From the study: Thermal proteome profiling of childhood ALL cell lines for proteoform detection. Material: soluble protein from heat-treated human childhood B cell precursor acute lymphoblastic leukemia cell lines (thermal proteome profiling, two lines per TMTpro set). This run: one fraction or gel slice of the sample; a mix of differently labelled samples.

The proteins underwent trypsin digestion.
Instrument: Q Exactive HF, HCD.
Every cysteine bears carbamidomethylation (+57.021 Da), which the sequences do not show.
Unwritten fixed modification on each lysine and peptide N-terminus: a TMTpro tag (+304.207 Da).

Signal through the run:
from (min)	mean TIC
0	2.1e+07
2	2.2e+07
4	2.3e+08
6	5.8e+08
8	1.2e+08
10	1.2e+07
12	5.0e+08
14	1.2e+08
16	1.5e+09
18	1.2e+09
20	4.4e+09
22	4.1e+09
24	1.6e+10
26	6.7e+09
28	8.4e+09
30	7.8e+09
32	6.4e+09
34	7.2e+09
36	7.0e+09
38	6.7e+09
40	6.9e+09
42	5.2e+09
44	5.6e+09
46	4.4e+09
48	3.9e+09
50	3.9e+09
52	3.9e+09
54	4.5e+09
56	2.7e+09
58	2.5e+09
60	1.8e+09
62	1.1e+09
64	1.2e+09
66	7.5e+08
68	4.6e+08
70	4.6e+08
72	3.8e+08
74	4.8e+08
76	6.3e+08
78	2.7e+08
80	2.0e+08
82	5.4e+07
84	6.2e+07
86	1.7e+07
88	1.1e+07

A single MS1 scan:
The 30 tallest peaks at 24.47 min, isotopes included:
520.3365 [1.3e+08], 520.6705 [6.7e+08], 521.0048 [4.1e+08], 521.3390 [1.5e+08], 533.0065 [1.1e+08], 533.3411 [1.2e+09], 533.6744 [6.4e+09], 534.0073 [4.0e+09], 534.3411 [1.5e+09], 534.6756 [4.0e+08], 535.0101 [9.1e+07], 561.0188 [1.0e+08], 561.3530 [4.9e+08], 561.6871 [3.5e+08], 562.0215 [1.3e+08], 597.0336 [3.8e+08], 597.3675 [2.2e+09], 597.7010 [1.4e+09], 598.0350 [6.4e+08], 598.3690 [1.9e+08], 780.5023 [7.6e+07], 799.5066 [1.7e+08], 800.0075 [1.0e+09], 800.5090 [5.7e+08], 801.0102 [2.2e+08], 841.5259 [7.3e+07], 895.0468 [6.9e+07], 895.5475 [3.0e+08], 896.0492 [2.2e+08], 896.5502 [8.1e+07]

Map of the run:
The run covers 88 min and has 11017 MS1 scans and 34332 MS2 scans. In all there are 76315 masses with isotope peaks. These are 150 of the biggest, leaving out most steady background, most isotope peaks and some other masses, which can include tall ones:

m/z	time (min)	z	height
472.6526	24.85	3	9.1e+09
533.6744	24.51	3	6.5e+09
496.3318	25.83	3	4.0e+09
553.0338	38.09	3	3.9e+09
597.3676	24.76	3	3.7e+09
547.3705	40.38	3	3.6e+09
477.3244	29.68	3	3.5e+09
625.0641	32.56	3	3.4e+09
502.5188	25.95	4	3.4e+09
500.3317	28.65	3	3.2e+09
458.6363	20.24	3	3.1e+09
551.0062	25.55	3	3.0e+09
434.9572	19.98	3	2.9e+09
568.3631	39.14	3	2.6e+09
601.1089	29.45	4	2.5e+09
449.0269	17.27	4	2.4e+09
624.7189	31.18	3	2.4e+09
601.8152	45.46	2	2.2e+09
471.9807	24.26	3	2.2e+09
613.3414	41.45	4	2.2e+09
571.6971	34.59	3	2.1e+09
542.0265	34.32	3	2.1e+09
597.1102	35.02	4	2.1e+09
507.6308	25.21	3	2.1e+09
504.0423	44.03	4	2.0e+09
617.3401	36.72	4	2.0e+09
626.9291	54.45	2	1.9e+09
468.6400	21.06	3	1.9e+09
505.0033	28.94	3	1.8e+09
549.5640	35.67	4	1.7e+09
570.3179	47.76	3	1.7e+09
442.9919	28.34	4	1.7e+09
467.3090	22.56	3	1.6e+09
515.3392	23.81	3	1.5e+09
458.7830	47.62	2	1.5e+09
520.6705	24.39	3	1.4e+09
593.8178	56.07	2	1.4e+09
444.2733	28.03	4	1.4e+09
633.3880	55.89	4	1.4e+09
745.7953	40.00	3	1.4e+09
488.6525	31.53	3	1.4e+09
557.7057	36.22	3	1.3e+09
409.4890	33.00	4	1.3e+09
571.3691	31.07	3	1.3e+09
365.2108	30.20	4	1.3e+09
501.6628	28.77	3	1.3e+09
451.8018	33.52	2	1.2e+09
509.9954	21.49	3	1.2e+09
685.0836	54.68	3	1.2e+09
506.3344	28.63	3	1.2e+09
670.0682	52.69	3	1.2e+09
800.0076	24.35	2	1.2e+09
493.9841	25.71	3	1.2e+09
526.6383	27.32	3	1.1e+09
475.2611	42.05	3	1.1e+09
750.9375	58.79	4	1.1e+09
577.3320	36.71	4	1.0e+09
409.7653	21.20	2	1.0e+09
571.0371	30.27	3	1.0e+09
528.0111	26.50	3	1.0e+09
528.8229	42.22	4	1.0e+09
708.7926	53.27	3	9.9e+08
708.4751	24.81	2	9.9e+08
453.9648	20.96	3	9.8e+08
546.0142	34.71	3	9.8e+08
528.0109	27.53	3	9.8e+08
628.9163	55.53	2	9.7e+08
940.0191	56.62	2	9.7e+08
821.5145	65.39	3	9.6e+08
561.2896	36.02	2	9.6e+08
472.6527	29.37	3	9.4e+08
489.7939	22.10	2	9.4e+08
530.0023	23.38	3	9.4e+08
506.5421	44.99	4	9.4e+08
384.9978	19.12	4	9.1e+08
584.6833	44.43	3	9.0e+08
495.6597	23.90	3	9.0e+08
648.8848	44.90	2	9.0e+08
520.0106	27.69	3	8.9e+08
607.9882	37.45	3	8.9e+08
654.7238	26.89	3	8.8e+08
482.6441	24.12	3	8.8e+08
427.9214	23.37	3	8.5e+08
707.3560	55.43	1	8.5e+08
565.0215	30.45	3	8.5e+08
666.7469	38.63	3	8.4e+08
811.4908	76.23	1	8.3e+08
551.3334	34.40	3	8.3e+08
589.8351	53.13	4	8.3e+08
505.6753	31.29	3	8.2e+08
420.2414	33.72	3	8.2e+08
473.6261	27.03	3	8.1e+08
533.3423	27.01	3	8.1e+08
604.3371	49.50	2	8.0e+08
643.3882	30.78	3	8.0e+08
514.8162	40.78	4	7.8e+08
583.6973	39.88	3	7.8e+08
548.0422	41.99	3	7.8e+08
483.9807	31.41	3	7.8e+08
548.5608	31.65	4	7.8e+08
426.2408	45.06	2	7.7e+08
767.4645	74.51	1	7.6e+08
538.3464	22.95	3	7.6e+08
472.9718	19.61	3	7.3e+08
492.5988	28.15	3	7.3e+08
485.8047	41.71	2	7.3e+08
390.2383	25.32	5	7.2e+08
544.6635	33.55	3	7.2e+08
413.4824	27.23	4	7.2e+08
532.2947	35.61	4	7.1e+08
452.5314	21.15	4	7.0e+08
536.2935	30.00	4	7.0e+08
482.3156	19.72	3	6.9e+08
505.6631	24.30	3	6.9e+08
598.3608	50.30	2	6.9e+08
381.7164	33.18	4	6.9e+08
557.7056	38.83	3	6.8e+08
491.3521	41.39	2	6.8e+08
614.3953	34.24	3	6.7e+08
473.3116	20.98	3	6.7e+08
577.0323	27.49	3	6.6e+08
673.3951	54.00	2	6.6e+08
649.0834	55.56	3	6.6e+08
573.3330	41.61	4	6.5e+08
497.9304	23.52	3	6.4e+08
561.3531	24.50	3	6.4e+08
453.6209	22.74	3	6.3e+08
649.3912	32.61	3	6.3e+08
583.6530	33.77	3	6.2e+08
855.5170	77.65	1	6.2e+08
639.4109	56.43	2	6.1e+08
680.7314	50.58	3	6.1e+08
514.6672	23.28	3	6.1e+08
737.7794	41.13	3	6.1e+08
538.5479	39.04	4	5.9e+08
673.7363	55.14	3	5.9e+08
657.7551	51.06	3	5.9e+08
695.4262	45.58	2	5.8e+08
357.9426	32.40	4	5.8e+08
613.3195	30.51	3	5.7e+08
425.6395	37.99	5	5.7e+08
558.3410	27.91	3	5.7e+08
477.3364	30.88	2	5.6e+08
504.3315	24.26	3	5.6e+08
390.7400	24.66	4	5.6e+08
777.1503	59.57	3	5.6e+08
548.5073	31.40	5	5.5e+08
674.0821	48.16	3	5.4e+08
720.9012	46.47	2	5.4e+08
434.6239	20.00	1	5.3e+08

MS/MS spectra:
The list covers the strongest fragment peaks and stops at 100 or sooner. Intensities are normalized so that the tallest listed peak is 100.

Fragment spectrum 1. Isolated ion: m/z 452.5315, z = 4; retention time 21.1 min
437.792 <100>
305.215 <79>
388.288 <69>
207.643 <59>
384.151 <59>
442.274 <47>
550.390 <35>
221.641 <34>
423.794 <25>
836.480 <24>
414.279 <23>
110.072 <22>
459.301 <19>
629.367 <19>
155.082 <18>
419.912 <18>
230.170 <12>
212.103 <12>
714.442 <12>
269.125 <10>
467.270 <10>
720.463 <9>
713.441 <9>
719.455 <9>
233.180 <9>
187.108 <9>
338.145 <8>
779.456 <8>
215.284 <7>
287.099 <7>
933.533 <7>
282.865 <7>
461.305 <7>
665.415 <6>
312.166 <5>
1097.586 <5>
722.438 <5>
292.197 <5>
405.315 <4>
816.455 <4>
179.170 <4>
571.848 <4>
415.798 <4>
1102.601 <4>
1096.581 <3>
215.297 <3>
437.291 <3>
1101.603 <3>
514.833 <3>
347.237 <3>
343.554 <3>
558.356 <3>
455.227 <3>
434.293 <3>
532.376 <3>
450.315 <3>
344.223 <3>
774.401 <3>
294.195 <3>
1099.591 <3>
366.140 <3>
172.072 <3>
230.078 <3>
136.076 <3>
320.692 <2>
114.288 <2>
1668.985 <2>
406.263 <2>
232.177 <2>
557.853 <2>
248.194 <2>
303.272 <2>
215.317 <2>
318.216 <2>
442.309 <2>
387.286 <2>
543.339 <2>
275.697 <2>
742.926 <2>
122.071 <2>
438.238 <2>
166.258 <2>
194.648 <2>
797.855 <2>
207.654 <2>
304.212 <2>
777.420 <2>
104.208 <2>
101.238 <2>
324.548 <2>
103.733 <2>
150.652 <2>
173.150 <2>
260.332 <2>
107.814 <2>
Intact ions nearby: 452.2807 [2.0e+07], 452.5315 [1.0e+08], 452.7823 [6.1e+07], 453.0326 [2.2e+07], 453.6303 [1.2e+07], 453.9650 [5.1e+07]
Ions assigned: 550.390 = y2, 275.697 = y2(2+), 665.415 = y3, 722.438 = y4, 779.456 = y5, 836.480 = y6, 933.533 = y7, 467.270 = y7(2+), 442.274 = b1, 221.641 = b1(2+), 437.792 = b2(2+), 292.197 = b2(3+), 324.548 = b3(3+), 514.833 = b4(2+), 343.554 = b4(3+), 543.339 = b5(2+), 571.848 = b6(2+), 629.367 = b7(2+), 419.912 = b7(3+), 434.293 = y1-NH3, 532.376 = y2-H2O, 414.279 = a1, 172.072 = internal-GGG, 212.103 = internal-PGG, 230.078 = internal-GGD, 269.125 = internal-PGGG, 287.099 = internal-GGGD, 384.151 = internal-PGGGD, 110.072 = immonium H, 305.215 = intact tag
First choice: HKPGGGDVK - firm
From: Microtubule-associated protein 4 (MAP4, P27816)

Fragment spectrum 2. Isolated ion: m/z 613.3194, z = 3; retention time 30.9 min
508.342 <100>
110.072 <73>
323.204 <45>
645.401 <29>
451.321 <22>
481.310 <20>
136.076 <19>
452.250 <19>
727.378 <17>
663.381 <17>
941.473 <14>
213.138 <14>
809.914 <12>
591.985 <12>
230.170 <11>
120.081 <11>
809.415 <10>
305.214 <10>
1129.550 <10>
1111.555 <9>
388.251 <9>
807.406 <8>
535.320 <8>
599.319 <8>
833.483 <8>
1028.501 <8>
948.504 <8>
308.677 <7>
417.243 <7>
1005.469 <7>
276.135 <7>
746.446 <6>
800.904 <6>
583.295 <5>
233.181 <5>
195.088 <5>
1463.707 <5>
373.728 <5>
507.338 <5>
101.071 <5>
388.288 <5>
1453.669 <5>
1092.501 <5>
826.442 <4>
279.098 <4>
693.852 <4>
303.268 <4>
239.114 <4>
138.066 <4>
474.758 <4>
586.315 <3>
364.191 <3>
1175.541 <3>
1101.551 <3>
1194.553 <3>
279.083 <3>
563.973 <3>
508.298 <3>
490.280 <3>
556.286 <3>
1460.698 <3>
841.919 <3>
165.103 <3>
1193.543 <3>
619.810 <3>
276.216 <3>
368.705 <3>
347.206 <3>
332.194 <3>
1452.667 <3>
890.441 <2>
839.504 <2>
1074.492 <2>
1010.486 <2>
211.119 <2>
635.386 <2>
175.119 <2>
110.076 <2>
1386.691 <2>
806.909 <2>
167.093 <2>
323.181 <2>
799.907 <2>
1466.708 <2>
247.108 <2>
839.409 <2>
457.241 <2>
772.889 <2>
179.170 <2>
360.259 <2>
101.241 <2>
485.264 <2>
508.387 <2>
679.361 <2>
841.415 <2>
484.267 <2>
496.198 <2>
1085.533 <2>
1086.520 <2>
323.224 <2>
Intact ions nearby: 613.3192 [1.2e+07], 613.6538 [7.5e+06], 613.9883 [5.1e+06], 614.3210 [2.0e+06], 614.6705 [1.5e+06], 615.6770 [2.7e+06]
Ions assigned: 451.321 = y1, 508.342 = y2, 645.401 = y3, 323.204 = y3(2+), 746.446 = y4, 373.728 = y4(2+), 833.483 = y5, 417.243 = y5(2+), 948.504 = y6, 474.758 = y6(2+), 556.286 = y7(2+), 1386.691 = y9, 693.852 = y9(2+), 452.250 = b1, 599.319 = b2, 727.378 = b3, 890.441 = b4, 1005.469 = b5, 1092.501 = b6, 1193.543 = b7, 535.320 = b2-CH4SO, 663.381 = b3-CH4SO, 826.442 = b4-CH4SO, 941.473 = b5-CH4SO, 1028.501 = b6-CH4SO, 1074.492 = b6-H2O, 1129.550 = b7-CH4SO, 1175.541 = b7-H2O, 591.985 = precursor-CH4SO(3+), 167.093 = internal-HG-CO, 195.088 = internal-HG, 211.119 = internal-TH-CO, 239.114 = internal-TH, 276.135 = internal-FQ, 279.098 = internal-YD, 101.071 = immonium Q, 110.072 = immonium H, 120.081 = immonium F, 136.076 = immonium Y, 305.214 = intact tag, 1194.553 = b7 iso1
First choice: M[Oxidation]FQYDSTHGK - firm
From: Glyceraldehyde-3-phosphate dehydrogenase (GAPDH, P04406)

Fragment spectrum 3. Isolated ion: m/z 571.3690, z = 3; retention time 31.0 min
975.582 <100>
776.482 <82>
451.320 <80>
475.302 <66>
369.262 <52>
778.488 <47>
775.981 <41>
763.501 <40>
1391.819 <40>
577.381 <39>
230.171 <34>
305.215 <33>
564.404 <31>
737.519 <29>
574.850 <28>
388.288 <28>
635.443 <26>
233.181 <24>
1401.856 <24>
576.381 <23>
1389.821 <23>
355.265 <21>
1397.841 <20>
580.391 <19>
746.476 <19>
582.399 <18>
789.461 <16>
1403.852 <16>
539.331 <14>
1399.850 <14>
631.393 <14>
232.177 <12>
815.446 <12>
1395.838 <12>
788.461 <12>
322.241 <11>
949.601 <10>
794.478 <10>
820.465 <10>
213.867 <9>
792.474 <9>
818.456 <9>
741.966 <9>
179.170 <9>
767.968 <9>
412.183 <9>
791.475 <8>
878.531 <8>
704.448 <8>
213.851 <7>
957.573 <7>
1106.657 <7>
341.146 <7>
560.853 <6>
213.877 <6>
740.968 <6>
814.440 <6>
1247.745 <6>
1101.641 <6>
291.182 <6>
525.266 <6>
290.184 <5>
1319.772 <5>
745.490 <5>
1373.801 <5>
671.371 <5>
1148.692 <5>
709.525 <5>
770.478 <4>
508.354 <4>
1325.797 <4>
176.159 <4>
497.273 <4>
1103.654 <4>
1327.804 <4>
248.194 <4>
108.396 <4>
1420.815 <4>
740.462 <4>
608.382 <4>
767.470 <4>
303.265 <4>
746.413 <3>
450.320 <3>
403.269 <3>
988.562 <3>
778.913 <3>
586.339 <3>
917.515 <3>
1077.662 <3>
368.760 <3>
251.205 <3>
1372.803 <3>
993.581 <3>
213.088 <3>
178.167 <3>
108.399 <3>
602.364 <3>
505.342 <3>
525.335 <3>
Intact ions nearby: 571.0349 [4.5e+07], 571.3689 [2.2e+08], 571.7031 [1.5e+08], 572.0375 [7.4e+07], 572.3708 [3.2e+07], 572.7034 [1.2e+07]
Ions assigned: 451.320 = y1, 564.404 = y2, 635.443 = y3, 763.501 = y4, 878.531 = y5, 975.582 = y6, 737.519 = b1, 369.262 = b1(2+), 949.601 = b3, 475.302 = b3(2+), 1077.662 = b4, 539.331 = b4(2+), 1148.692 = b5, 574.850 = b5(2+), 631.393 = b6(2+), 745.490 = y4-H2O, 746.476 = y4-NH3, 957.573 = y6-H2O, 709.525 = a1, 341.146 = internal-PDQ, 412.183 = internal-PDQA, 525.266 = internal-PDQAI, 305.215 = intact tag
First choice: KPDQAIK - firm
From: Acylamino-acid-releasing enzyme (APEH, P13798)

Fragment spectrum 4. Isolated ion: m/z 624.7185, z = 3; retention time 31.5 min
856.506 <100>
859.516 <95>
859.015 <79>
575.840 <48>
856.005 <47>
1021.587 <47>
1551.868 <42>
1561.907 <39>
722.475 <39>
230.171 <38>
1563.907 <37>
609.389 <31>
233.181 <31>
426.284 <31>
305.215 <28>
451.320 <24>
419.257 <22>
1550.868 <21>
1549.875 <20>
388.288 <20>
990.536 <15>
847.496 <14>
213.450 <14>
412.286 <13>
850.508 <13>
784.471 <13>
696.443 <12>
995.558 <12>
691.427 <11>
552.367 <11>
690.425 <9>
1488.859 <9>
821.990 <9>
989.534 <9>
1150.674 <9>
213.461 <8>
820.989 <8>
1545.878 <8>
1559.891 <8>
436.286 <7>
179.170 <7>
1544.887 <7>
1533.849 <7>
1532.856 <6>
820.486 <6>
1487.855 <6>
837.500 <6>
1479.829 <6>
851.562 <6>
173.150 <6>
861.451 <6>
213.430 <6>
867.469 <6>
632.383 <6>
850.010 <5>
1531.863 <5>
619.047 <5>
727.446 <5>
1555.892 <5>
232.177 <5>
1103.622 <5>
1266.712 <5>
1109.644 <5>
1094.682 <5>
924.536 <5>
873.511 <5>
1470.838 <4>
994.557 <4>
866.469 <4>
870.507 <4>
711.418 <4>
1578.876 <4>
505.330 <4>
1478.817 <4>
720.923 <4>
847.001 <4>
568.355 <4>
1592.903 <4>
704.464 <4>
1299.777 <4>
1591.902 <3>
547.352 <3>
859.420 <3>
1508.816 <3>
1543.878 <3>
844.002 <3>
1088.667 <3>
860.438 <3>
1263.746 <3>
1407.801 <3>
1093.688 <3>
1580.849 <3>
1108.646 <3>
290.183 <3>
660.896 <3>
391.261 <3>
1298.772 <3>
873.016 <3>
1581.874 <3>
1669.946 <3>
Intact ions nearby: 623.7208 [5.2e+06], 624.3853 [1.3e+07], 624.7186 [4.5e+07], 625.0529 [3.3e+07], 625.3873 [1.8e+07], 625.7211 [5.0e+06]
Ions assigned: 451.320 = y1, 552.367 = y2, 609.389 = y3, 722.475 = y4, 837.500 = y5, 924.536 = y6, 1021.587 = y7, 727.446 = y8(2+), 419.257 = b1, 851.562 = b2, 426.284 = b2(2+), 1150.674 = b5, 575.840 = b5(2+), 1263.746 = b6, 632.383 = b6(2+), 660.896 = b7(2+), 711.418 = b8(2+), 704.464 = y4-H2O, 391.261 = a1, 619.047 = precursor-NH3(3+), 305.215 = intact tag
First choice: NKPSDLGTK - firm
From: Stress-induced-phosphoprotein 1 (STIP1, P31948)

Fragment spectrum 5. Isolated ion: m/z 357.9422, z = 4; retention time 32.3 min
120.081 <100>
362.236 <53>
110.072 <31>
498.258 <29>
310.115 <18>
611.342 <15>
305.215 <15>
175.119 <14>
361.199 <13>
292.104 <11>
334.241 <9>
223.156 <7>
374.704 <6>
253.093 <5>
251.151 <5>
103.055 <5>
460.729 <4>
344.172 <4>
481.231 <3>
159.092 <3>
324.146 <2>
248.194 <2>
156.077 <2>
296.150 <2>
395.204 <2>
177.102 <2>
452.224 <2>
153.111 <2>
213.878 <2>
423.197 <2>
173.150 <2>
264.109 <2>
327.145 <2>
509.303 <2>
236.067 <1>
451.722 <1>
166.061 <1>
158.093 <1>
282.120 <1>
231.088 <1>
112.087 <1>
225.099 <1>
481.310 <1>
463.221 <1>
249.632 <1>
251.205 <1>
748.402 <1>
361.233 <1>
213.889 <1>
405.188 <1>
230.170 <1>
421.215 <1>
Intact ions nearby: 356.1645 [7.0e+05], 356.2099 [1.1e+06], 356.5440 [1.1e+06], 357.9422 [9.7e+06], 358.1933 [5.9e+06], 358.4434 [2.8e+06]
Ions assigned: 175.119 = y1, 361.199 = y2, 498.258 = y3, 249.632 = y3(2+), 611.342 = y4, 748.402 = y5, 374.704 = y5(2+), 460.729 = y7(2+), 362.236 = b1, 509.303 = b2, 158.093 = y1-NH3, 344.172 = y2-NH3, 481.231 = y3-NH3, 451.722 = y7-H2O(2+), 334.241 = a1, 481.310 = a2, 223.156 = internal-HI-CO, 225.099 = internal-DH-CO, 251.151 = internal-HI, 253.093 = internal-DH, 296.150 = internal-HW-CO, 310.115 = internal-GDH, 324.146 = internal-HW, 423.197 = internal-GDHI, 110.072 = immonium H, 112.087 = immonium R-NH3, 120.081 = immonium F, 159.092 = immonium W, 305.215 = intact tag
First choice: GFGDHIHWR - firm
From: Thioredoxin domain-containing protein 12 (TXNDC12, O95881)

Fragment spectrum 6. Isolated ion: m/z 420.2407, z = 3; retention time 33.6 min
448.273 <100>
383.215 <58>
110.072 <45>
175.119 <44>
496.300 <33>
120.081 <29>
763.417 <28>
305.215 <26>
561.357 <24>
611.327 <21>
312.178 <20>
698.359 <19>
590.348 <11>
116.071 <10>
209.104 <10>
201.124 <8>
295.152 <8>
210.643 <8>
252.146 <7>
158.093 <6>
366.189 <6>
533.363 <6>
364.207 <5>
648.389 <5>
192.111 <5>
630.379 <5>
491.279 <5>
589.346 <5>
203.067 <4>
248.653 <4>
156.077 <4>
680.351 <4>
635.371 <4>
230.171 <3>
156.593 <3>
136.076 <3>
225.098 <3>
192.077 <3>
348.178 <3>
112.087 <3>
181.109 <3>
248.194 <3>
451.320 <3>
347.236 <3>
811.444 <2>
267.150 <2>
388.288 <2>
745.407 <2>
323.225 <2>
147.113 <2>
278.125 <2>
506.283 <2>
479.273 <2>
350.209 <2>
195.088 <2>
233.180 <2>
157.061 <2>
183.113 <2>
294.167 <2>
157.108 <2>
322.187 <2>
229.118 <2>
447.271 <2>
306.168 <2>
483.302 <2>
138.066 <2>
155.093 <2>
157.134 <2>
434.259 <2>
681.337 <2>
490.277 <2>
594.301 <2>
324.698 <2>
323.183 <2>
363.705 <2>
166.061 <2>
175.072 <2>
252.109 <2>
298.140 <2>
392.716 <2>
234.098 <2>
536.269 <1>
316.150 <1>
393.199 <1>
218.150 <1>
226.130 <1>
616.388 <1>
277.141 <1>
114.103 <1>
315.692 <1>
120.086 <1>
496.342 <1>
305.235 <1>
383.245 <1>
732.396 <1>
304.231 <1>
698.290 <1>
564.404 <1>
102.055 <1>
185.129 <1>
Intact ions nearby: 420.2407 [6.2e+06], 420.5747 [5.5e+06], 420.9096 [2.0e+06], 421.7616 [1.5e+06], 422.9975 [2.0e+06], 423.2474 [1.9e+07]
Ions assigned: 175.119 = y1, 312.178 = y2, 156.593 = y2(2+), 383.215 = y3, 192.111 = y3(2+), 496.300 = y4, 248.653 = y4(2+), 611.327 = y5, 306.168 = y5(2+), 698.359 = y6, 811.444 = y7, 448.273 = b1, 561.357 = b2, 648.389 = b3, 763.417 = b4, 157.108 = y1-H2O, 158.093 = y1-NH3, 294.167 = y2-H2O, 295.152 = y2-NH3, 366.189 = y3-NH3, 479.273 = y4-NH3, 594.301 = y5-NH3, 680.351 = y6-H2O, 681.337 = y6-NH3, 630.379 = b3-H2O, 745.407 = b4-H2O, 533.363 = a2, 157.134 = internal-IA-CO, 175.072 = internal-SD-CO, 181.109 = internal-AH-CO, 183.113 = internal-LS-H2O, 185.129 = internal-IA, 201.124 = internal-LS, 203.067 = internal-SD, 209.104 = internal-AH, 229.118 = internal-DI, 298.140 = internal-LSD-H2O, 316.150 = internal-LSD, 322.187 = internal-IAH, 110.072 = immonium H, 112.087 = immonium R-NH3, 305.215 = intact tag
First choice: E[Methyl]LSDIAHR - good
From: Fructose-bisphosphate aldolase A (ALDOA, P04075)

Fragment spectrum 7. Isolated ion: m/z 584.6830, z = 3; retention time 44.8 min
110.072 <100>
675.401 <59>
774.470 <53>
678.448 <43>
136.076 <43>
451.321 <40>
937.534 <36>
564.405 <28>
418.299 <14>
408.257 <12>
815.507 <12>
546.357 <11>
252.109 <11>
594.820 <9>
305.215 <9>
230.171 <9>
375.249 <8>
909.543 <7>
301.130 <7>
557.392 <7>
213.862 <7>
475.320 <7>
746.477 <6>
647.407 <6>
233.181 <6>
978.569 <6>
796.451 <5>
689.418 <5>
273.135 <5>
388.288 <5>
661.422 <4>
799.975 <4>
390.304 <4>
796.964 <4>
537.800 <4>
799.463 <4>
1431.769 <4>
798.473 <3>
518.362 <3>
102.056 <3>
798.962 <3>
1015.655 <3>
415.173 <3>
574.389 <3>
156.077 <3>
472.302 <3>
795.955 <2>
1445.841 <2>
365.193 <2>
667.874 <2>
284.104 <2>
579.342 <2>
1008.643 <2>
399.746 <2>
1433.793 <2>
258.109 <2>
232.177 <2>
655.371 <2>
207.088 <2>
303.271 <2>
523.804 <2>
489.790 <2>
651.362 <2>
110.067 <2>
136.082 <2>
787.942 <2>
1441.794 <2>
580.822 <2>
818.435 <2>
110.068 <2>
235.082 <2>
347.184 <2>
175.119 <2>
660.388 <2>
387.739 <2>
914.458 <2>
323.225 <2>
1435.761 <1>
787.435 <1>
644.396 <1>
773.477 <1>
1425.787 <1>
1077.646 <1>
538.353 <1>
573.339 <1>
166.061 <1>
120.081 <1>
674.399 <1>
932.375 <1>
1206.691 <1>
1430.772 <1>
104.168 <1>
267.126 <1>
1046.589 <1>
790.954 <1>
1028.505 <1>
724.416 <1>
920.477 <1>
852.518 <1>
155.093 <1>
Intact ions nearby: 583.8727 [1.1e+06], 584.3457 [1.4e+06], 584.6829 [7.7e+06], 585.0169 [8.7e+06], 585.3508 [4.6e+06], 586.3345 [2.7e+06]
Ions assigned: 451.321 = y1, 564.405 = y2, 678.448 = y3, 815.507 = y4, 408.257 = y4(2+), 978.569 = y5, 489.790 = y5(2+), 1077.646 = y6, 1206.691 = y7, 667.874 = y9(2+), 418.299 = b1, 475.320 = b2, 546.357 = b3, 675.401 = b4, 774.470 = b5, 937.534 = b6, 537.800 = b7(2+), 594.820 = b8(2+), 651.362 = b9(2+), 661.422 = y3-NH3, 798.473 = y4-NH3, 399.746 = y4-NH3(2+), 390.304 = a1, 518.362 = a3, 647.407 = a4, 746.477 = a5, 909.543 = a6, 252.109 = internal-HN, 258.109 = internal-GAE, 273.135 = internal-YH-CO, 301.130 = internal-YH, 365.193 = internal-HNL, 415.173 = internal-YHN, 102.056 = immonium E, 110.072 = immonium H, 136.076 = immonium Y, 305.215 = intact tag
First choice: IGAEVYHNLK - firm
From: Alpha-enolase (ENO1, P06733)

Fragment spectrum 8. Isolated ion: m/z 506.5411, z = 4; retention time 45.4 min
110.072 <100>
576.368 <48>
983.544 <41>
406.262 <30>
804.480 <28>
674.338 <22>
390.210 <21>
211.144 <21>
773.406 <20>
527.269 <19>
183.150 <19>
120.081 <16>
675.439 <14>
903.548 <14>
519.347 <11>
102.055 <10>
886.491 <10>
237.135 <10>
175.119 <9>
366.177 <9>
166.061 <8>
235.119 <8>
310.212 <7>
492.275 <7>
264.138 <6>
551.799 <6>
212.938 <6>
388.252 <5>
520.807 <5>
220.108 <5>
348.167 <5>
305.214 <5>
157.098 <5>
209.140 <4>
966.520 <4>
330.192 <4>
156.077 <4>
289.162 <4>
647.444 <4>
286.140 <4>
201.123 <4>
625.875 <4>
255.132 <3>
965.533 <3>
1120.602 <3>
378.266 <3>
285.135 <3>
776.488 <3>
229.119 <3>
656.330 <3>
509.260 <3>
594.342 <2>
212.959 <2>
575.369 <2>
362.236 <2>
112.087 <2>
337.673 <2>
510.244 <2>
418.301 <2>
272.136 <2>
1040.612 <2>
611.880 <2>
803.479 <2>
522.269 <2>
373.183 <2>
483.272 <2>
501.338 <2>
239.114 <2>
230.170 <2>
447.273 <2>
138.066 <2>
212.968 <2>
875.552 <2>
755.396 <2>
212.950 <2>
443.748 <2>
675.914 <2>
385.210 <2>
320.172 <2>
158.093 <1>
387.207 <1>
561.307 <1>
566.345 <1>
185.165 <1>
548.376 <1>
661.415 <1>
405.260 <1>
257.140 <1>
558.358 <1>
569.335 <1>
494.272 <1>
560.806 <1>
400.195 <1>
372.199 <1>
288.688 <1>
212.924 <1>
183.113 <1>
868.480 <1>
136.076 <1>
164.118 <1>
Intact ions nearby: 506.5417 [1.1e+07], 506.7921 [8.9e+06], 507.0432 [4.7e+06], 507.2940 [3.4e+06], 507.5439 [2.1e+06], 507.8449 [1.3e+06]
Ions assigned: 175.119 = y1, 289.162 = y2, 390.210 = y3, 527.269 = y4, 264.138 = y4(2+), 674.338 = y5, 337.673 = y5(2+), 773.406 = y6, 387.207 = y6(2+), 886.491 = y7, 443.748 = y7(2+), 983.544 = y8, 492.275 = y8(2+), 1120.602 = y9, 560.806 = y9(2+), 406.262 = b1, 519.347 = b2, 576.368 = b3, 675.439 = b4, 804.480 = b5, 903.548 = b6, 1040.612 = b7, 520.807 = b7(2+), 569.335 = b8(2+), 625.875 = b9(2+), 158.093 = y1-NH3, 272.136 = y2-NH3, 372.199 = y3-H2O, 373.183 = y3-NH3, 509.260 = y4-H2O, 510.244 = y4-NH3, 255.132 = y4-H2O(2+), 656.330 = y5-H2O, 755.396 = y6-H2O, 868.480 = y7-H2O, 965.533 = y8-H2O, 966.520 = y8-NH3, 551.799 = y9-H2O(2+), 501.338 = b2-H2O, 558.358 = b3-H2O, 378.266 = a1, 548.376 = a3, 647.444 = a4, 776.488 = a5, 875.552 = a6, 157.098 = internal-GV, 183.150 = internal-PL-CO, 201.123 = internal-VE-CO, 209.140 = internal-VH-CO, 211.144 = internal-PL, 229.119 = internal-VE, 235.119 = internal-HP, 237.135 = internal-VH, 239.114 = internal-HT, 257.140 = internal-FH-CO, 285.135 = internal-FH, 286.140 = internal-GVE, 310.212 = internal-PLV, 348.167 = internal-EVH-H2O, 366.177 = internal-EVH, 385.210 = internal-GVEV, 447.273 = internal-VHPL, 594.342 = internal-PLVFH, 102.055 = immonium E, 110.072 = immonium H, 112.087 = immonium R-NH3, 120.081 = immonium F, 305.214 = intact tag, 561.307 = y9(2+) iso1
First choice: TLGVEVHPLVFHTNR - firm
From: GTP-binding nuclear protein Ran (RAN, P62826)

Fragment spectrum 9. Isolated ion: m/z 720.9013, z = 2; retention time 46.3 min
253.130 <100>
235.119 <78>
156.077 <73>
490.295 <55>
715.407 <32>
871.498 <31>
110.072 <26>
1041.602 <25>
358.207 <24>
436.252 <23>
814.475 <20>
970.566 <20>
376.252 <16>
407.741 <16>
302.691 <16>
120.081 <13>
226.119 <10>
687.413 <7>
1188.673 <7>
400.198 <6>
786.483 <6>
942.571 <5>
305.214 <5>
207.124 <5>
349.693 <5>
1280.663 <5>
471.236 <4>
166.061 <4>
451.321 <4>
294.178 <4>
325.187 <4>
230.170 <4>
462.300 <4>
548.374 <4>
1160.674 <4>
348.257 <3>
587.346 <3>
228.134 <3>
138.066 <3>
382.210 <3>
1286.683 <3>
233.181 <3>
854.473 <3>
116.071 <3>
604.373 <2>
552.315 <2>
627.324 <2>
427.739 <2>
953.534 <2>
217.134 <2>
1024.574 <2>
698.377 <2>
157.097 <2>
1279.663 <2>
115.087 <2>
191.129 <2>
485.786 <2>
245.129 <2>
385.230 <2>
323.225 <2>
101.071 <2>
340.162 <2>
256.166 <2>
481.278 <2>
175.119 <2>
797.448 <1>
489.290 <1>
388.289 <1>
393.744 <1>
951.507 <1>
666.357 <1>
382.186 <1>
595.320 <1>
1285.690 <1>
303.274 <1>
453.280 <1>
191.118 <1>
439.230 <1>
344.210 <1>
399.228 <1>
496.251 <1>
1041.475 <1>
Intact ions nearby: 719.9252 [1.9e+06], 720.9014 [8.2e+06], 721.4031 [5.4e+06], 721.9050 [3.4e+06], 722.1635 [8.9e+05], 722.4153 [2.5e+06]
Ions assigned: 156.077 = y1, 253.130 = y2, 400.198 = y3, 471.236 = y4, 627.324 = y6, 951.507 = y9, 376.252 = b1, 490.295 = b2, 587.346 = b3, 715.407 = b4, 814.475 = b5, 871.498 = b6, 970.566 = b7, 1041.602 = b8, 1188.673 = b9, 138.066 = y1-H2O, 235.119 = y2-H2O, 382.186 = y3-H2O, 698.377 = b4-NH3, 797.448 = b5-NH3, 854.473 = b6-NH3, 953.534 = b7-NH3, 1024.574 = b8-NH3, 348.257 = a1, 462.300 = a2, 687.413 = a4, 786.483 = a5, 942.571 = a7, 1160.674 = a9, 157.097 = internal-VG, 217.134 = internal-FP-CO, 226.119 = internal-PQ, 228.134 = internal-QV, 245.129 = internal-FP, 256.166 = internal-VGV, 325.187 = internal-PQV, 340.162 = internal-NPQ, 382.210 = internal-PQVG, 439.230 = internal-NPQV, 481.278 = internal-PQVGV, 552.315 = internal-PQVGVA, 101.071 = immonium Q, 110.072 = immonium H, 120.081 = immonium F, 305.214 = intact tag
First choice: ANPQVGVAFPH - firm
From: X-ray repair cross-complementing protein 5 (XRCC5, P13010)

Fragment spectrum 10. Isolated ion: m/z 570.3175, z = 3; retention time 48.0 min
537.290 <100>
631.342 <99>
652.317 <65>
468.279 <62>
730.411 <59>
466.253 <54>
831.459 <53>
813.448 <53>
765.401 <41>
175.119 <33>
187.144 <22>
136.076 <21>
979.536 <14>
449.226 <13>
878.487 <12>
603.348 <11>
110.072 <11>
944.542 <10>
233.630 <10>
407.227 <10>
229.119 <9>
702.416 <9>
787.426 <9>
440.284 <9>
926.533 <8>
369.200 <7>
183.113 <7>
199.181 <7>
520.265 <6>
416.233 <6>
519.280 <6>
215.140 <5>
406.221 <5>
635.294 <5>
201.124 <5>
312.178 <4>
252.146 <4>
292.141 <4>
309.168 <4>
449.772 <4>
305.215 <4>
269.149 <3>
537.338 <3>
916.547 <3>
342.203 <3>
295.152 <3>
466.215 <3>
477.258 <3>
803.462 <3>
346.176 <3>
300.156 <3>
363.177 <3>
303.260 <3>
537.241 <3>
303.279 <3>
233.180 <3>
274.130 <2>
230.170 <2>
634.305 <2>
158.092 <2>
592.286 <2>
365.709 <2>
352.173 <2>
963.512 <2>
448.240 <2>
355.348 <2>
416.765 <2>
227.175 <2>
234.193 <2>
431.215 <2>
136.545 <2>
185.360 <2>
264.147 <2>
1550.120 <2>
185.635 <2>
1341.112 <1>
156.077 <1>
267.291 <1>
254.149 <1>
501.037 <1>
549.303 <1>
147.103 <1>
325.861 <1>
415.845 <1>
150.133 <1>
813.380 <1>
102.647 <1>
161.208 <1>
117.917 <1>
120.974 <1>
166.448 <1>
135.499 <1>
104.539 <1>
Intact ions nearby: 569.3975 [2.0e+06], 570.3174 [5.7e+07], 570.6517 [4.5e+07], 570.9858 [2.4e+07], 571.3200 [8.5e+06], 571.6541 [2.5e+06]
Ions assigned: 175.119 = y1, 312.178 = y2, 369.200 = y3, 466.253 = y4, 233.630 = y4(2+), 537.290 = y5, 269.149 = y5(2+), 652.317 = y6, 765.401 = y7, 878.487 = y8, 979.536 = y9, 468.279 = b1, 631.342 = b2, 730.411 = b3, 831.459 = b4, 944.542 = b5, 158.092 = y1-NH3, 295.152 = y2-NH3, 352.173 = y3-NH3, 448.240 = y4-H2O, 449.226 = y4-NH3, 520.265 = y5-NH3, 634.305 = y6-H2O, 635.294 = y6-NH3, 813.448 = b4-H2O, 926.533 = b5-H2O, 440.284 = a1, 603.348 = a2, 702.416 = a3, 803.462 = a4, 916.547 = a5, 183.113 = internal-VT-H2O, 187.144 = internal-TI-CO, 199.181 = internal-II-CO, 201.124 = internal-VT, 215.140 = internal-TI, 227.175 = internal-II, 229.119 = internal-ID, 292.141 = internal-PGH, 300.156 = internal-IDA, 342.203 = internal-IID, 363.177 = internal-APGH, 110.072 = immonium H, 136.076 = immonium Y, 305.215 = intact tag
First choice: YYVTIIDAPGHR - firm
From: Elongation factor 1-alpha 1 (EEF1A1, P68104) (or a close relative)

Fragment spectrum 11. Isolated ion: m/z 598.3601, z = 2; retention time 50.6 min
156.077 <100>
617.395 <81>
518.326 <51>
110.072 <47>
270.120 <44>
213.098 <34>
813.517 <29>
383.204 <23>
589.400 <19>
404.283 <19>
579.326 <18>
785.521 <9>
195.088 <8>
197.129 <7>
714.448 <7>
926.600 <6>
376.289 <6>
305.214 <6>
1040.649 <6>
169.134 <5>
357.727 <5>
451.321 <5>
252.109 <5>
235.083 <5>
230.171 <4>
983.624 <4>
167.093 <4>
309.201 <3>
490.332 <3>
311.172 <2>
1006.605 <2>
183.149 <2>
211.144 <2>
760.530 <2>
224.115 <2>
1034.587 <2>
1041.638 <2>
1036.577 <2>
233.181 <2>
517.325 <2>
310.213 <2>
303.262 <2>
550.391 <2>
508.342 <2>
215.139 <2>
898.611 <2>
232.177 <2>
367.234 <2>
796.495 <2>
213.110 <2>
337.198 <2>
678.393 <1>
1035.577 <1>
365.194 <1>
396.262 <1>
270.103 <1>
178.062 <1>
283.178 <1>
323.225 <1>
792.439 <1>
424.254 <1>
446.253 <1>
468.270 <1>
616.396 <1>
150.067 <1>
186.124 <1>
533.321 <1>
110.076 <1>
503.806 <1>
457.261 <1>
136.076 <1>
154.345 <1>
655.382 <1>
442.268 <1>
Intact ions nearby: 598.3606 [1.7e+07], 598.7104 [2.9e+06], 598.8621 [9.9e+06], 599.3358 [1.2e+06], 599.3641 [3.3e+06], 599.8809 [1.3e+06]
Ions assigned: 156.077 = y1, 213.098 = y2, 270.120 = y3, 383.204 = y4, 579.326 = y6, 678.393 = y7, 792.439 = y8, 404.283 = b1, 518.326 = b2, 617.395 = b3, 714.448 = b4, 813.517 = b5, 926.600 = b6, 983.624 = b7, 1040.649 = b8, 195.088 = y2-H2O, 252.109 = y3-H2O, 365.194 = y4-H2O, 796.495 = b5-NH3, 376.289 = a1, 490.332 = a2, 589.400 = a3, 785.521 = a5, 898.611 = a6, 169.134 = internal-VP-CO, 197.129 = internal-VP, 310.213 = internal-PVI, 311.172 = internal-NVP, 367.234 = internal-PVIG, 424.254 = internal-PVIGG, 110.072 = immonium H, 305.214 = intact tag
First choice: VNVPVIGGH - firm
From: Malate dehydrogenase, mitochondrial (MDH2, P40926)

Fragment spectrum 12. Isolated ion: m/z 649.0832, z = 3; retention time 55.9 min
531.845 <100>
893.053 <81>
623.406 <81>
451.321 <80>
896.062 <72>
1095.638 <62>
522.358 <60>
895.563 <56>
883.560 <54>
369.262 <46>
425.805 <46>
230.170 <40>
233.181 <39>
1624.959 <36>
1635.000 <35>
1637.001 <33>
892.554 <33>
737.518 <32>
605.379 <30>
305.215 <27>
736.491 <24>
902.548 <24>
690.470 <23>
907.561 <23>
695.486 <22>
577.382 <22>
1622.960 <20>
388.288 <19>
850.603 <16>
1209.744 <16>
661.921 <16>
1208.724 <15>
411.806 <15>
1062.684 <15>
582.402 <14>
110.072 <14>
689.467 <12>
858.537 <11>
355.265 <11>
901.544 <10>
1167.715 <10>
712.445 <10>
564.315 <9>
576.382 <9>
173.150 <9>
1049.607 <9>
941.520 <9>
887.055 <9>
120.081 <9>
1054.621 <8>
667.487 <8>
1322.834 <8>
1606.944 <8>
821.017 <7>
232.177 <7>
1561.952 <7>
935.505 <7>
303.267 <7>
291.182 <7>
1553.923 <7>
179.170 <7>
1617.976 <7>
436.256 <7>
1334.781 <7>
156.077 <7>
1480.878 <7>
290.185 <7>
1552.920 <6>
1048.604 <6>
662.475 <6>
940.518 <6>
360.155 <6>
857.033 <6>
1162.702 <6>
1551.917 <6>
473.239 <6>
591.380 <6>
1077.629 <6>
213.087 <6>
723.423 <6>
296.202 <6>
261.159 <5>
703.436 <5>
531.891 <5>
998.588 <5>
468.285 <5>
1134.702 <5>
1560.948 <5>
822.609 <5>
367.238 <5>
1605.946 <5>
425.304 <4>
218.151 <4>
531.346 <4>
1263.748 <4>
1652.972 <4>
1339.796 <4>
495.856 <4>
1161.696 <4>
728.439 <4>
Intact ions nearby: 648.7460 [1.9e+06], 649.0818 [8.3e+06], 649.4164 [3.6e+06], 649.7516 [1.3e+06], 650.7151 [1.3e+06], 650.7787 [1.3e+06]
Ions assigned: 451.321 = y1, 522.358 = y2, 623.406 = y3, 736.491 = y4, 883.560 = y5, 998.588 = y6, 1095.638 = y7, 1208.724 = y8, 737.518 = b1, 369.262 = b1(2+), 850.603 = b2, 425.805 = b2(2+), 1062.684 = b4, 531.845 = b4(2+), 1209.744 = b5, 605.379 = b5(2+), 1322.834 = b6, 661.921 = b6(2+), 712.445 = b7(2+), 1077.629 = y7-H2O, 703.436 = b7-H2O(2+), 822.609 = a2, 213.087 = internal-PD, 261.159 = internal-FL, 360.155 = internal-PDF, 473.239 = internal-LPDF, 120.081 = immonium F, 305.215 = intact tag
First choice: KLPDFLTAK - firm
From: Apoptosis inhibitor 5 (API5, Q9BZZ5)

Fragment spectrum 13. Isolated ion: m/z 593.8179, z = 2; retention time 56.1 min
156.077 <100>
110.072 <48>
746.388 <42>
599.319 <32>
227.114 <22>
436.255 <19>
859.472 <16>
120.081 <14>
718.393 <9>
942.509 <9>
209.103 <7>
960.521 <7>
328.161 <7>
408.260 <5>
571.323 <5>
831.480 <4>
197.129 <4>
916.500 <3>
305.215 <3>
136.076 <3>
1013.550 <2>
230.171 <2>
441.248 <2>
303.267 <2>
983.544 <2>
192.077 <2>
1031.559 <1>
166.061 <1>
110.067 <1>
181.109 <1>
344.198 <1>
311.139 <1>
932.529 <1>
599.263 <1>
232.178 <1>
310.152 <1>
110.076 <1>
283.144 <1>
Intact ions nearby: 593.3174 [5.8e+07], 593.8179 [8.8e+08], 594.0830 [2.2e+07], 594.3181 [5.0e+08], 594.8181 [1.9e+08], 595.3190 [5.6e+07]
Ions assigned: 156.077 = y1, 227.114 = y2, 328.161 = y3, 441.248 = y4, 436.255 = b1, 599.319 = b2, 746.388 = b3, 859.472 = b4, 960.521 = b5, 1031.559 = b6, 209.103 = y2-H2O, 310.152 = y3-H2O, 942.509 = b5-H2O, 1013.550 = b6-H2O, 408.260 = a1, 571.323 = a2, 718.393 = a3, 831.480 = a4, 932.529 = a5, 283.144 = internal-YF-CO, 311.139 = internal-YF, 110.072 = immonium H, 120.081 = immonium F, 136.076 = immonium Y, 305.215 = intact tag
First choice: MYFLTAH - firm
From: Protease 1 (P15636, Achromobacter lyticus), a common contaminant

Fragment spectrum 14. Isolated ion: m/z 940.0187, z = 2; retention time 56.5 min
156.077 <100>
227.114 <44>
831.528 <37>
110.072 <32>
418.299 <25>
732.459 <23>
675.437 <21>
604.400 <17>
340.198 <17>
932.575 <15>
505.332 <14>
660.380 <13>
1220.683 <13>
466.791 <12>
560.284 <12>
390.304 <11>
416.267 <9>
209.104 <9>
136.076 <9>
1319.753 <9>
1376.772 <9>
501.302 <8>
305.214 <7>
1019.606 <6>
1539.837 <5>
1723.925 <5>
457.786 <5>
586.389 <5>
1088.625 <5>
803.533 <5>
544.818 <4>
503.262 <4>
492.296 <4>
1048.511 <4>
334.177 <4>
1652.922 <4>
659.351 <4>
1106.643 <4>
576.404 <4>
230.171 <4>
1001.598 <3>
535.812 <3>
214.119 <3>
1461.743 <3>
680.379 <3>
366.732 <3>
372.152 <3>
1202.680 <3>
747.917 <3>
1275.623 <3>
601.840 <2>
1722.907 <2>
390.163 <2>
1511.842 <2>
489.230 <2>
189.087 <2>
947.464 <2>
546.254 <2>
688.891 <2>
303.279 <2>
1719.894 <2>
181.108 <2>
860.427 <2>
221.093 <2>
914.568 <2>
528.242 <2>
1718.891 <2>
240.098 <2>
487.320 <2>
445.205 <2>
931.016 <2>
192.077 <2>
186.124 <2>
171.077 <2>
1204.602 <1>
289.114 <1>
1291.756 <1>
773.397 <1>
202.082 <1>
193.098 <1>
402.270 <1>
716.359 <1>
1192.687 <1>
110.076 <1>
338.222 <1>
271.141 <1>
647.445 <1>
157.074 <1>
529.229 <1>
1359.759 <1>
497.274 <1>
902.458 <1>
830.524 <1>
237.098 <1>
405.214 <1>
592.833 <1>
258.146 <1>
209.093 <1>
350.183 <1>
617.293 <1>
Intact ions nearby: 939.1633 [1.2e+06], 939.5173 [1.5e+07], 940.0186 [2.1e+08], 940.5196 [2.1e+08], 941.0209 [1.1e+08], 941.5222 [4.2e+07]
Ions assigned: 156.077 = y1, 227.114 = y2, 340.198 = y3, 503.262 = y4, 560.284 = y5, 659.351 = y6, 773.397 = y7, 860.427 = y8, 947.464 = y9, 1048.511 = y10, 1204.602 = y12, 1461.743 = y15, 418.299 = b1, 505.332 = b2, 604.400 = b3, 675.437 = b4, 732.459 = b5, 831.528 = b6, 932.575 = b7, 1019.606 = b8, 1106.643 = b9, 1220.683 = b10, 1319.753 = b11, 1376.772 = b12, 1539.837 = b13, 1652.922 = b14, 209.104 = y2-H2O, 487.320 = b2-H2O, 586.389 = b3-H2O, 914.568 = b7-H2O, 1001.598 = b8-H2O, 1088.625 = b9-H2O, 1202.680 = b10-H2O, 390.304 = a1, 576.404 = a3, 647.445 = a4, 803.533 = a6, 1192.687 = a10, 1291.756 = a11, 1511.842 = a13, 931.016 = precursor-H2O(2+), 171.077 = internal-TS-H2O, 186.124 = internal-NV-CO, 189.087 = internal-TS, 193.098 = internal-GY-CO, 202.082 = internal-SN, 214.119 = internal-NV, 221.093 = internal-GY, 258.146 = internal-SVA, 271.141 = internal-NVG, 289.114 = internal-SSN, 334.177 = internal-GYL, 390.163 = internal-TSSN, 405.214 = internal-GYLA, 110.072 = immonium H, 136.076 = immonium Y, 305.214 = intact tag
First choice: ISVAGVTSSNVGYLAH - firm
From: Aspartate aminotransferase, mitochondrial (GOT2, P00505)

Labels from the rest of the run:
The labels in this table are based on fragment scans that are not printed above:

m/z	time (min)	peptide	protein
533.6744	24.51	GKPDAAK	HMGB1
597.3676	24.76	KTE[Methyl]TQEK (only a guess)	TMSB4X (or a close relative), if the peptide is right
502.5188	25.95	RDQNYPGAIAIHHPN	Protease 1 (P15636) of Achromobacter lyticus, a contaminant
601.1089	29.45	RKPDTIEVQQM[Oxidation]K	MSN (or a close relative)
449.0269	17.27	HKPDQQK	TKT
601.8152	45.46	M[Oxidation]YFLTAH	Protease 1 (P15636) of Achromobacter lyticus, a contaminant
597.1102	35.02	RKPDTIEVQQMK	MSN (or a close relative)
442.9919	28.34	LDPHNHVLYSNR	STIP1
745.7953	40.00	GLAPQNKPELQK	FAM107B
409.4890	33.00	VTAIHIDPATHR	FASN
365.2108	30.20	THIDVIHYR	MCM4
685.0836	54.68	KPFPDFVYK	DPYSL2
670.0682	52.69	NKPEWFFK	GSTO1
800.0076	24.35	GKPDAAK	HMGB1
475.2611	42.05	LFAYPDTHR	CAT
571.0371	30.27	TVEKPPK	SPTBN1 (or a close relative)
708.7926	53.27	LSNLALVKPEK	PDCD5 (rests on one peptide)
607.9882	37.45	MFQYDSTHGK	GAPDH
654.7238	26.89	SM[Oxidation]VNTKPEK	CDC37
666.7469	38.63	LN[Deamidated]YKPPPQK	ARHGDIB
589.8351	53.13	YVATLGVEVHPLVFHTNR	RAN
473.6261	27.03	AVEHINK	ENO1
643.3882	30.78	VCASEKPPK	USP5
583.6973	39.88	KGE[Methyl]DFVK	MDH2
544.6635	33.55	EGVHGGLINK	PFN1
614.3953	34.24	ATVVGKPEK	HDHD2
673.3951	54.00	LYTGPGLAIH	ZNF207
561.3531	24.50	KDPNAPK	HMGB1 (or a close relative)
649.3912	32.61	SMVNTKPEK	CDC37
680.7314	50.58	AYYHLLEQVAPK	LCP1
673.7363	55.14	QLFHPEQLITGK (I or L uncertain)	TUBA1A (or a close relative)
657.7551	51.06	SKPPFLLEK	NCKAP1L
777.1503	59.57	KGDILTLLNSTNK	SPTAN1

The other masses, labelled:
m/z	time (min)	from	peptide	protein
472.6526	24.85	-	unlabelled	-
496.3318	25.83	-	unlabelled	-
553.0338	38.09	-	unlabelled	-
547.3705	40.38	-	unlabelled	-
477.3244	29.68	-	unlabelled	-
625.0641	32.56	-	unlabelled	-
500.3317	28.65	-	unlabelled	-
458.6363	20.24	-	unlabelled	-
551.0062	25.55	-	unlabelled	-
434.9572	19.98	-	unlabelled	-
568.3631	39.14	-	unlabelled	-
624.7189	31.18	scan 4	NKPSDLGTK	STIP1
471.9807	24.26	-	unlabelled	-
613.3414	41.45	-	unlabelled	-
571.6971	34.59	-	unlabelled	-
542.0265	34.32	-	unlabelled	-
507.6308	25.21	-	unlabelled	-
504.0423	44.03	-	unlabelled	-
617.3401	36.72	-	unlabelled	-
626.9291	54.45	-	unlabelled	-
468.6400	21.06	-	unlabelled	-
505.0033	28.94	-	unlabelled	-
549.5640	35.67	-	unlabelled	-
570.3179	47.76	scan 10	YYVTIIDAPGHR	EEF1A1 (or a close relative)
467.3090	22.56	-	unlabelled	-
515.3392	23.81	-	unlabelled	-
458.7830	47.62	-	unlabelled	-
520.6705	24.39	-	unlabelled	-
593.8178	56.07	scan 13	MYFLTAH	Protease 1 (P15636) of Achromobacter lyticus, a contaminant
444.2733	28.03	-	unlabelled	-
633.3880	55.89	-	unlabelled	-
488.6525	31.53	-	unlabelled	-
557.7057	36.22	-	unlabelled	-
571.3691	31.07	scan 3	KPDQAIK	APEH
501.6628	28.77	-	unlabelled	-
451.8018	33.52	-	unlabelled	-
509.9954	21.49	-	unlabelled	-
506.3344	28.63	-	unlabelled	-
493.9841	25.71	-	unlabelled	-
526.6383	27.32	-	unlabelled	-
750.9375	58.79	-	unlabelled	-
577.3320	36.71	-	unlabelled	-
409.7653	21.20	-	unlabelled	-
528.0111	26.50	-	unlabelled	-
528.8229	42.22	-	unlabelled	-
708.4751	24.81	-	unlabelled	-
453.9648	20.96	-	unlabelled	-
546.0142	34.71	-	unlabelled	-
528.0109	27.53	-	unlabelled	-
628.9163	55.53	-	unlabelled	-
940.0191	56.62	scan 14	ISVAGVTSSNVGYLAH	GOT2
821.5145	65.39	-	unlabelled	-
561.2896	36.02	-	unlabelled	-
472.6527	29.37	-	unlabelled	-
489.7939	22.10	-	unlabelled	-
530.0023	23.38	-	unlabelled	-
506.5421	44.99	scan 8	TLGVEVHPLVFHTNR	RAN
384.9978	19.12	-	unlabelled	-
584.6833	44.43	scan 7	IGAEVYHNLK	ENO1
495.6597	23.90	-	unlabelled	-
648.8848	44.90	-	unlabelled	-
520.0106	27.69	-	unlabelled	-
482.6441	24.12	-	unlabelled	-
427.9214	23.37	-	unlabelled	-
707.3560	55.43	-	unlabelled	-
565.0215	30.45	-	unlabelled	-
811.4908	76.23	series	likely a PEG-type polymer or detergent, in a series with steps of C2H4O	-
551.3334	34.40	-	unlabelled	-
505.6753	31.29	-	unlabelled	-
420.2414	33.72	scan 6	E[Methyl]LSDIAHR	ALDOA
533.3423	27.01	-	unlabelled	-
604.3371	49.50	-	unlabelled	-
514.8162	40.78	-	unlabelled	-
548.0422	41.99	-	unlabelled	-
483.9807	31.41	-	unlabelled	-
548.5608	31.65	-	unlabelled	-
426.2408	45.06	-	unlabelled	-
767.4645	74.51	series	likely a PEG-type polymer or detergent, in a series with steps of C2H4O	-
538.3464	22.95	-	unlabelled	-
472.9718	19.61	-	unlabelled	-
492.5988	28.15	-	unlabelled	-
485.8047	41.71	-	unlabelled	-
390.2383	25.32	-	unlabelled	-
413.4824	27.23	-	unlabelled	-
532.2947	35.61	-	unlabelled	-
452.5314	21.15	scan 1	HKPGGGDVK	MAP4
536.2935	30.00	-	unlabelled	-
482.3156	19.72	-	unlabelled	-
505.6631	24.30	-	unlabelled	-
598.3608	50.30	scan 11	VNVPVIGGH	MDH2
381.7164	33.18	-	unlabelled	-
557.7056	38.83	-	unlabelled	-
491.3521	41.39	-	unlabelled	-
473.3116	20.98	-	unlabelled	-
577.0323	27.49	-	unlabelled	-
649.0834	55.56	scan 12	KLPDFLTAK	API5
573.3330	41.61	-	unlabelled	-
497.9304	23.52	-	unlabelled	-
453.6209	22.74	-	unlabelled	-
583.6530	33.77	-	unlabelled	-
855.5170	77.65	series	likely a PEG-type polymer or detergent, in a series with steps of C2H4O	-
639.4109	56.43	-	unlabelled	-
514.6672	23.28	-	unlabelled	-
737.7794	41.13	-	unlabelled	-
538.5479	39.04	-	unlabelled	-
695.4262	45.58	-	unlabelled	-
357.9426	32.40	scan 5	GFGDHIHWR	TXNDC12
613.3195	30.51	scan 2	M[Oxidation]FQYDSTHGK	GAPDH
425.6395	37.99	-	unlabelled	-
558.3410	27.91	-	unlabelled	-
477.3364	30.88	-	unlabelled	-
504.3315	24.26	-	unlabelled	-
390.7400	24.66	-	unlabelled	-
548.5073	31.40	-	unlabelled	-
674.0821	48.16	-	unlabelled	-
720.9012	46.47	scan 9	ANPQVGVAFPH	XRCC5
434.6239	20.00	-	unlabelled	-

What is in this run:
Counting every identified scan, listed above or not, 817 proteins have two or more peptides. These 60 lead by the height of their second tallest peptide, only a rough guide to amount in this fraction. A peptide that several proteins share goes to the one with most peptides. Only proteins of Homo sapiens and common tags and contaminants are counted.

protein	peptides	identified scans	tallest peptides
Protease 1 (P15636, Achromobacter lyticus), a common contaminant	18	51	3.4e+09 2.2e+09 5.0e+08
Stress-induced-phosphoprotein 1 (STIP1, P31948)	10	20	2.4e+09 1.7e+09 3.8e+07
GTP-binding nuclear protein Ran (RAN, P62826)	10	17	9.4e+08 8.3e+08 1.2e+08
Alpha-enolase (ENO1, P06733)	16	32	9.0e+08 8.1e+08 2.7e+08
Malate dehydrogenase, mitochondrial (MDH2, P40926)	12	19	7.8e+08 6.9e+08 3.3e+07
High mobility group protein B1 (HMGB1, P09429)	6	18	6.5e+09 6.4e+08 1.4e+08
Glyceraldehyde-3-phosphate dehydrogenase (GAPDH, P04406)	28	61	8.9e+08 5.2e+08 3.3e+08
Microtubule-associated protein 4 (MAP4, P27816)	4	8	7.0e+08 4.9e+08 6.8e+06
Protein FAM107B (FAM107B, Q9H098)	3	7	1.4e+09 4.4e+08 4.1e+06
Profilin-1 (PFN1, P07737)	13	28	7.2e+08 3.8e+08 1.3e+08
Isoform 3 of Nucleoside diphosphate kinase B (NME2, P22392-2) (or a close relative)	15	22	3.7e+08 3.5e+08 1.3e+08
Fructose-bisphosphate aldolase A (ALDOA, P04075)	18	24	8.2e+08 2.9e+08 7.1e+07
Tubulin alpha-1A chain (TUBA1A, Q71U36) (or a close relative)	21	31	5.9e+08 2.7e+08 1.2e+08
Actin, cytoplasmic 2 (ACTG1, P63261) (or a close relative)	27	59	5.5e+08 2.4e+08 2.2e+08
Elongation factor 2 (EEF2, P13639)	31	53	2.6e+08 2.2e+08 1.7e+08
Elongation factor 1-alpha 1 (EEF1A1, P68104) (or a close relative)	22	38	1.7e+09 2.1e+08 1.4e+08
Multifunctional protein CAD (CAD, P27708)	7	9	2.8e+08 1.6e+08 4.9e+06
Pyruvate kinase PKM (PKM, P14618)	24	34	4.9e+08 1.5e+08 5.6e+07
Heat shock protein HSP 90-alpha (HSP90AA1, P07900)	20	27	1.6e+08 1.5e+08 1.0e+08
Alpha-actinin-4 (ACTN4, O43707)	13	20	3.7e+08 1.3e+08 1.1e+08
Ubiquitin-ribosomal protein eL40 fusion protein (UBA52, P62987) (or a close relative)	2	6	6.9e+08 1.3e+08
60 kDa heat shock protein, mitochondrial (HSPD1, P10809)	17	24	2.1e+08 1.1e+08 4.8e+07
Triosephosphate isomerase (TPI1, P60174)	12	21	2.1e+08 1.1e+08 4.3e+07
Aminopeptidase B (RNPEP, Q9H4A4)	6	7	1.5e+08 1.1e+08 1.5e+07
Peroxiredoxin-1 (PRDX1, Q06830)	18	27	1.1e+08 1.0e+08 7.8e+07
L-lactate dehydrogenase A chain (LDHA, P00338)	21	29	3.5e+08 9.8e+07 6.5e+07
Actin-related protein 2/3 complex subunit 2 (ARPC2, O15144)	9	11	1.1e+08 9.8e+07 2.0e+07
Ubiquitin-conjugating enzyme E2 L3 (UBE2L3, P68036)	3	6	1.2e+08 9.7e+07 1.6e+06
Tripeptidyl-peptidase 2 (TPP2, P29144)	9	11	3.3e+08 9.6e+07 5.0e+06
Proliferating cell nuclear antigen (PCNA, P12004)	9	13	1.3e+08 9.3e+07 1.1e+07
Plastin-2 (LCP1, P13796)	16	27	6.1e+08 9.2e+07 5.3e+07
Nck-associated protein 1-like (NCKAP1L, P55160)	8	11	5.9e+08 9.2e+07 8.5e+07
Transketolase (TKT, P29401)	15	27	2.4e+09 8.4e+07 5.5e+07
L-lactate dehydrogenase B chain (LDHB, P07195)	12	17	4.3e+08 8.4e+07 1.7e+07
PRKR-interacting protein 1 (PRKRIP1, Q9H875)	2	2	1.0e+08 8.4e+07
Myosin-9 (MYH9, P35579)	36	44	1.3e+08 8.0e+07 7.1e+07
Heat shock cognate 71 kDa protein (HSPA8, P11142)	22	28	2.1e+08 8.0e+07 7.0e+07
Phosphoglycerate mutase 1 (PGAM1, P18669)	7	12	1.4e+08 7.7e+07 2.2e+07
U5 small nuclear ribonucleoprotein 200 kDa helicase (SNRNP200, O75643)	3	3	8.3e+07 7.4e+07 4.0e+06
Catalase (CAT, P04040)	14	22	1.1e+09 7.0e+07 5.3e+07
DNA-binding protein Ikaros (IKZF1, Q13422)	4	7	1.4e+08 7.0e+07 1.1e+07
Thymosin beta-4 (TMSB4X, P62328)	5	14	3.7e+09 6.6e+07 2.8e+07
Lysosomal alpha-mannosidase (MAN2B1, O00754)	2	4	2.5e+08 6.3e+07
Parkinson disease protein 7 (PARK7, Q99497)	8	8	8.3e+07 6.2e+07 1.8e+07
Tubulin beta-4B chain (TUBB4B, P68371)	19	35	1.8e+08 6.0e+07 5.0e+07
Protein PRRC2C (PRRC2C, Q9Y520)	6	9	3.0e+08 5.6e+07 2.2e+07
Prothymosin alpha (PTMA, P06454)	2	4	7.2e+07 5.6e+07
Serine/threonine-protein kinase VRK1 (VRK1, Q99986)	2	4	1.2e+08 5.5e+07
Purine nucleoside phosphorylase (PNP, P00491)	7	15	1.2e+08 5.4e+07 2.5e+07
ATP-citrate synthase (ACLY, P53396)	9	12	1.1e+08 5.4e+07 2.2e+07
Hematopoietic lineage cell-specific protein (HCLS1, P14317)	6	7	6.2e+07 5.4e+07 2.7e+07
CapZ-interacting protein (RCSD1, Q6JBY9)	6	13	1.4e+08 5.1e+07 3.9e+07
Protein disulfide-isomerase A3 (PDIA3, P30101)	7	8	5.3e+07 5.0e+07 3.5e+07
Moesin (MSN, P26038)	14	26	2.5e+09 4.9e+07 1.9e+07
Serine hydroxymethyltransferase, mitochondrial (SHMT2, P34897)	11	13	1.1e+08 4.7e+07 2.0e+07
Glutathione reductase, mitochondrial (GSR, P00390)	8	10	4.8e+07 4.7e+07 2.6e+07
Dihydropyrimidinase-related protein 2 (DPYSL2, Q16555)	7	14	1.2e+09 4.5e+07 1.3e+07
SERPINE1 mRNA-binding protein 1 (SERBP1, Q8NC51)	5	8	9.6e+07 4.4e+07 5.6e+06
Adenylyl cyclase-associated protein 1 (CAP1, Q01518)	7	13	5.0e+07 4.3e+07 3.0e+07
Fascin (FSCN1, Q16658)	4	8	1.9e+08 4.3e+07 2.3e+07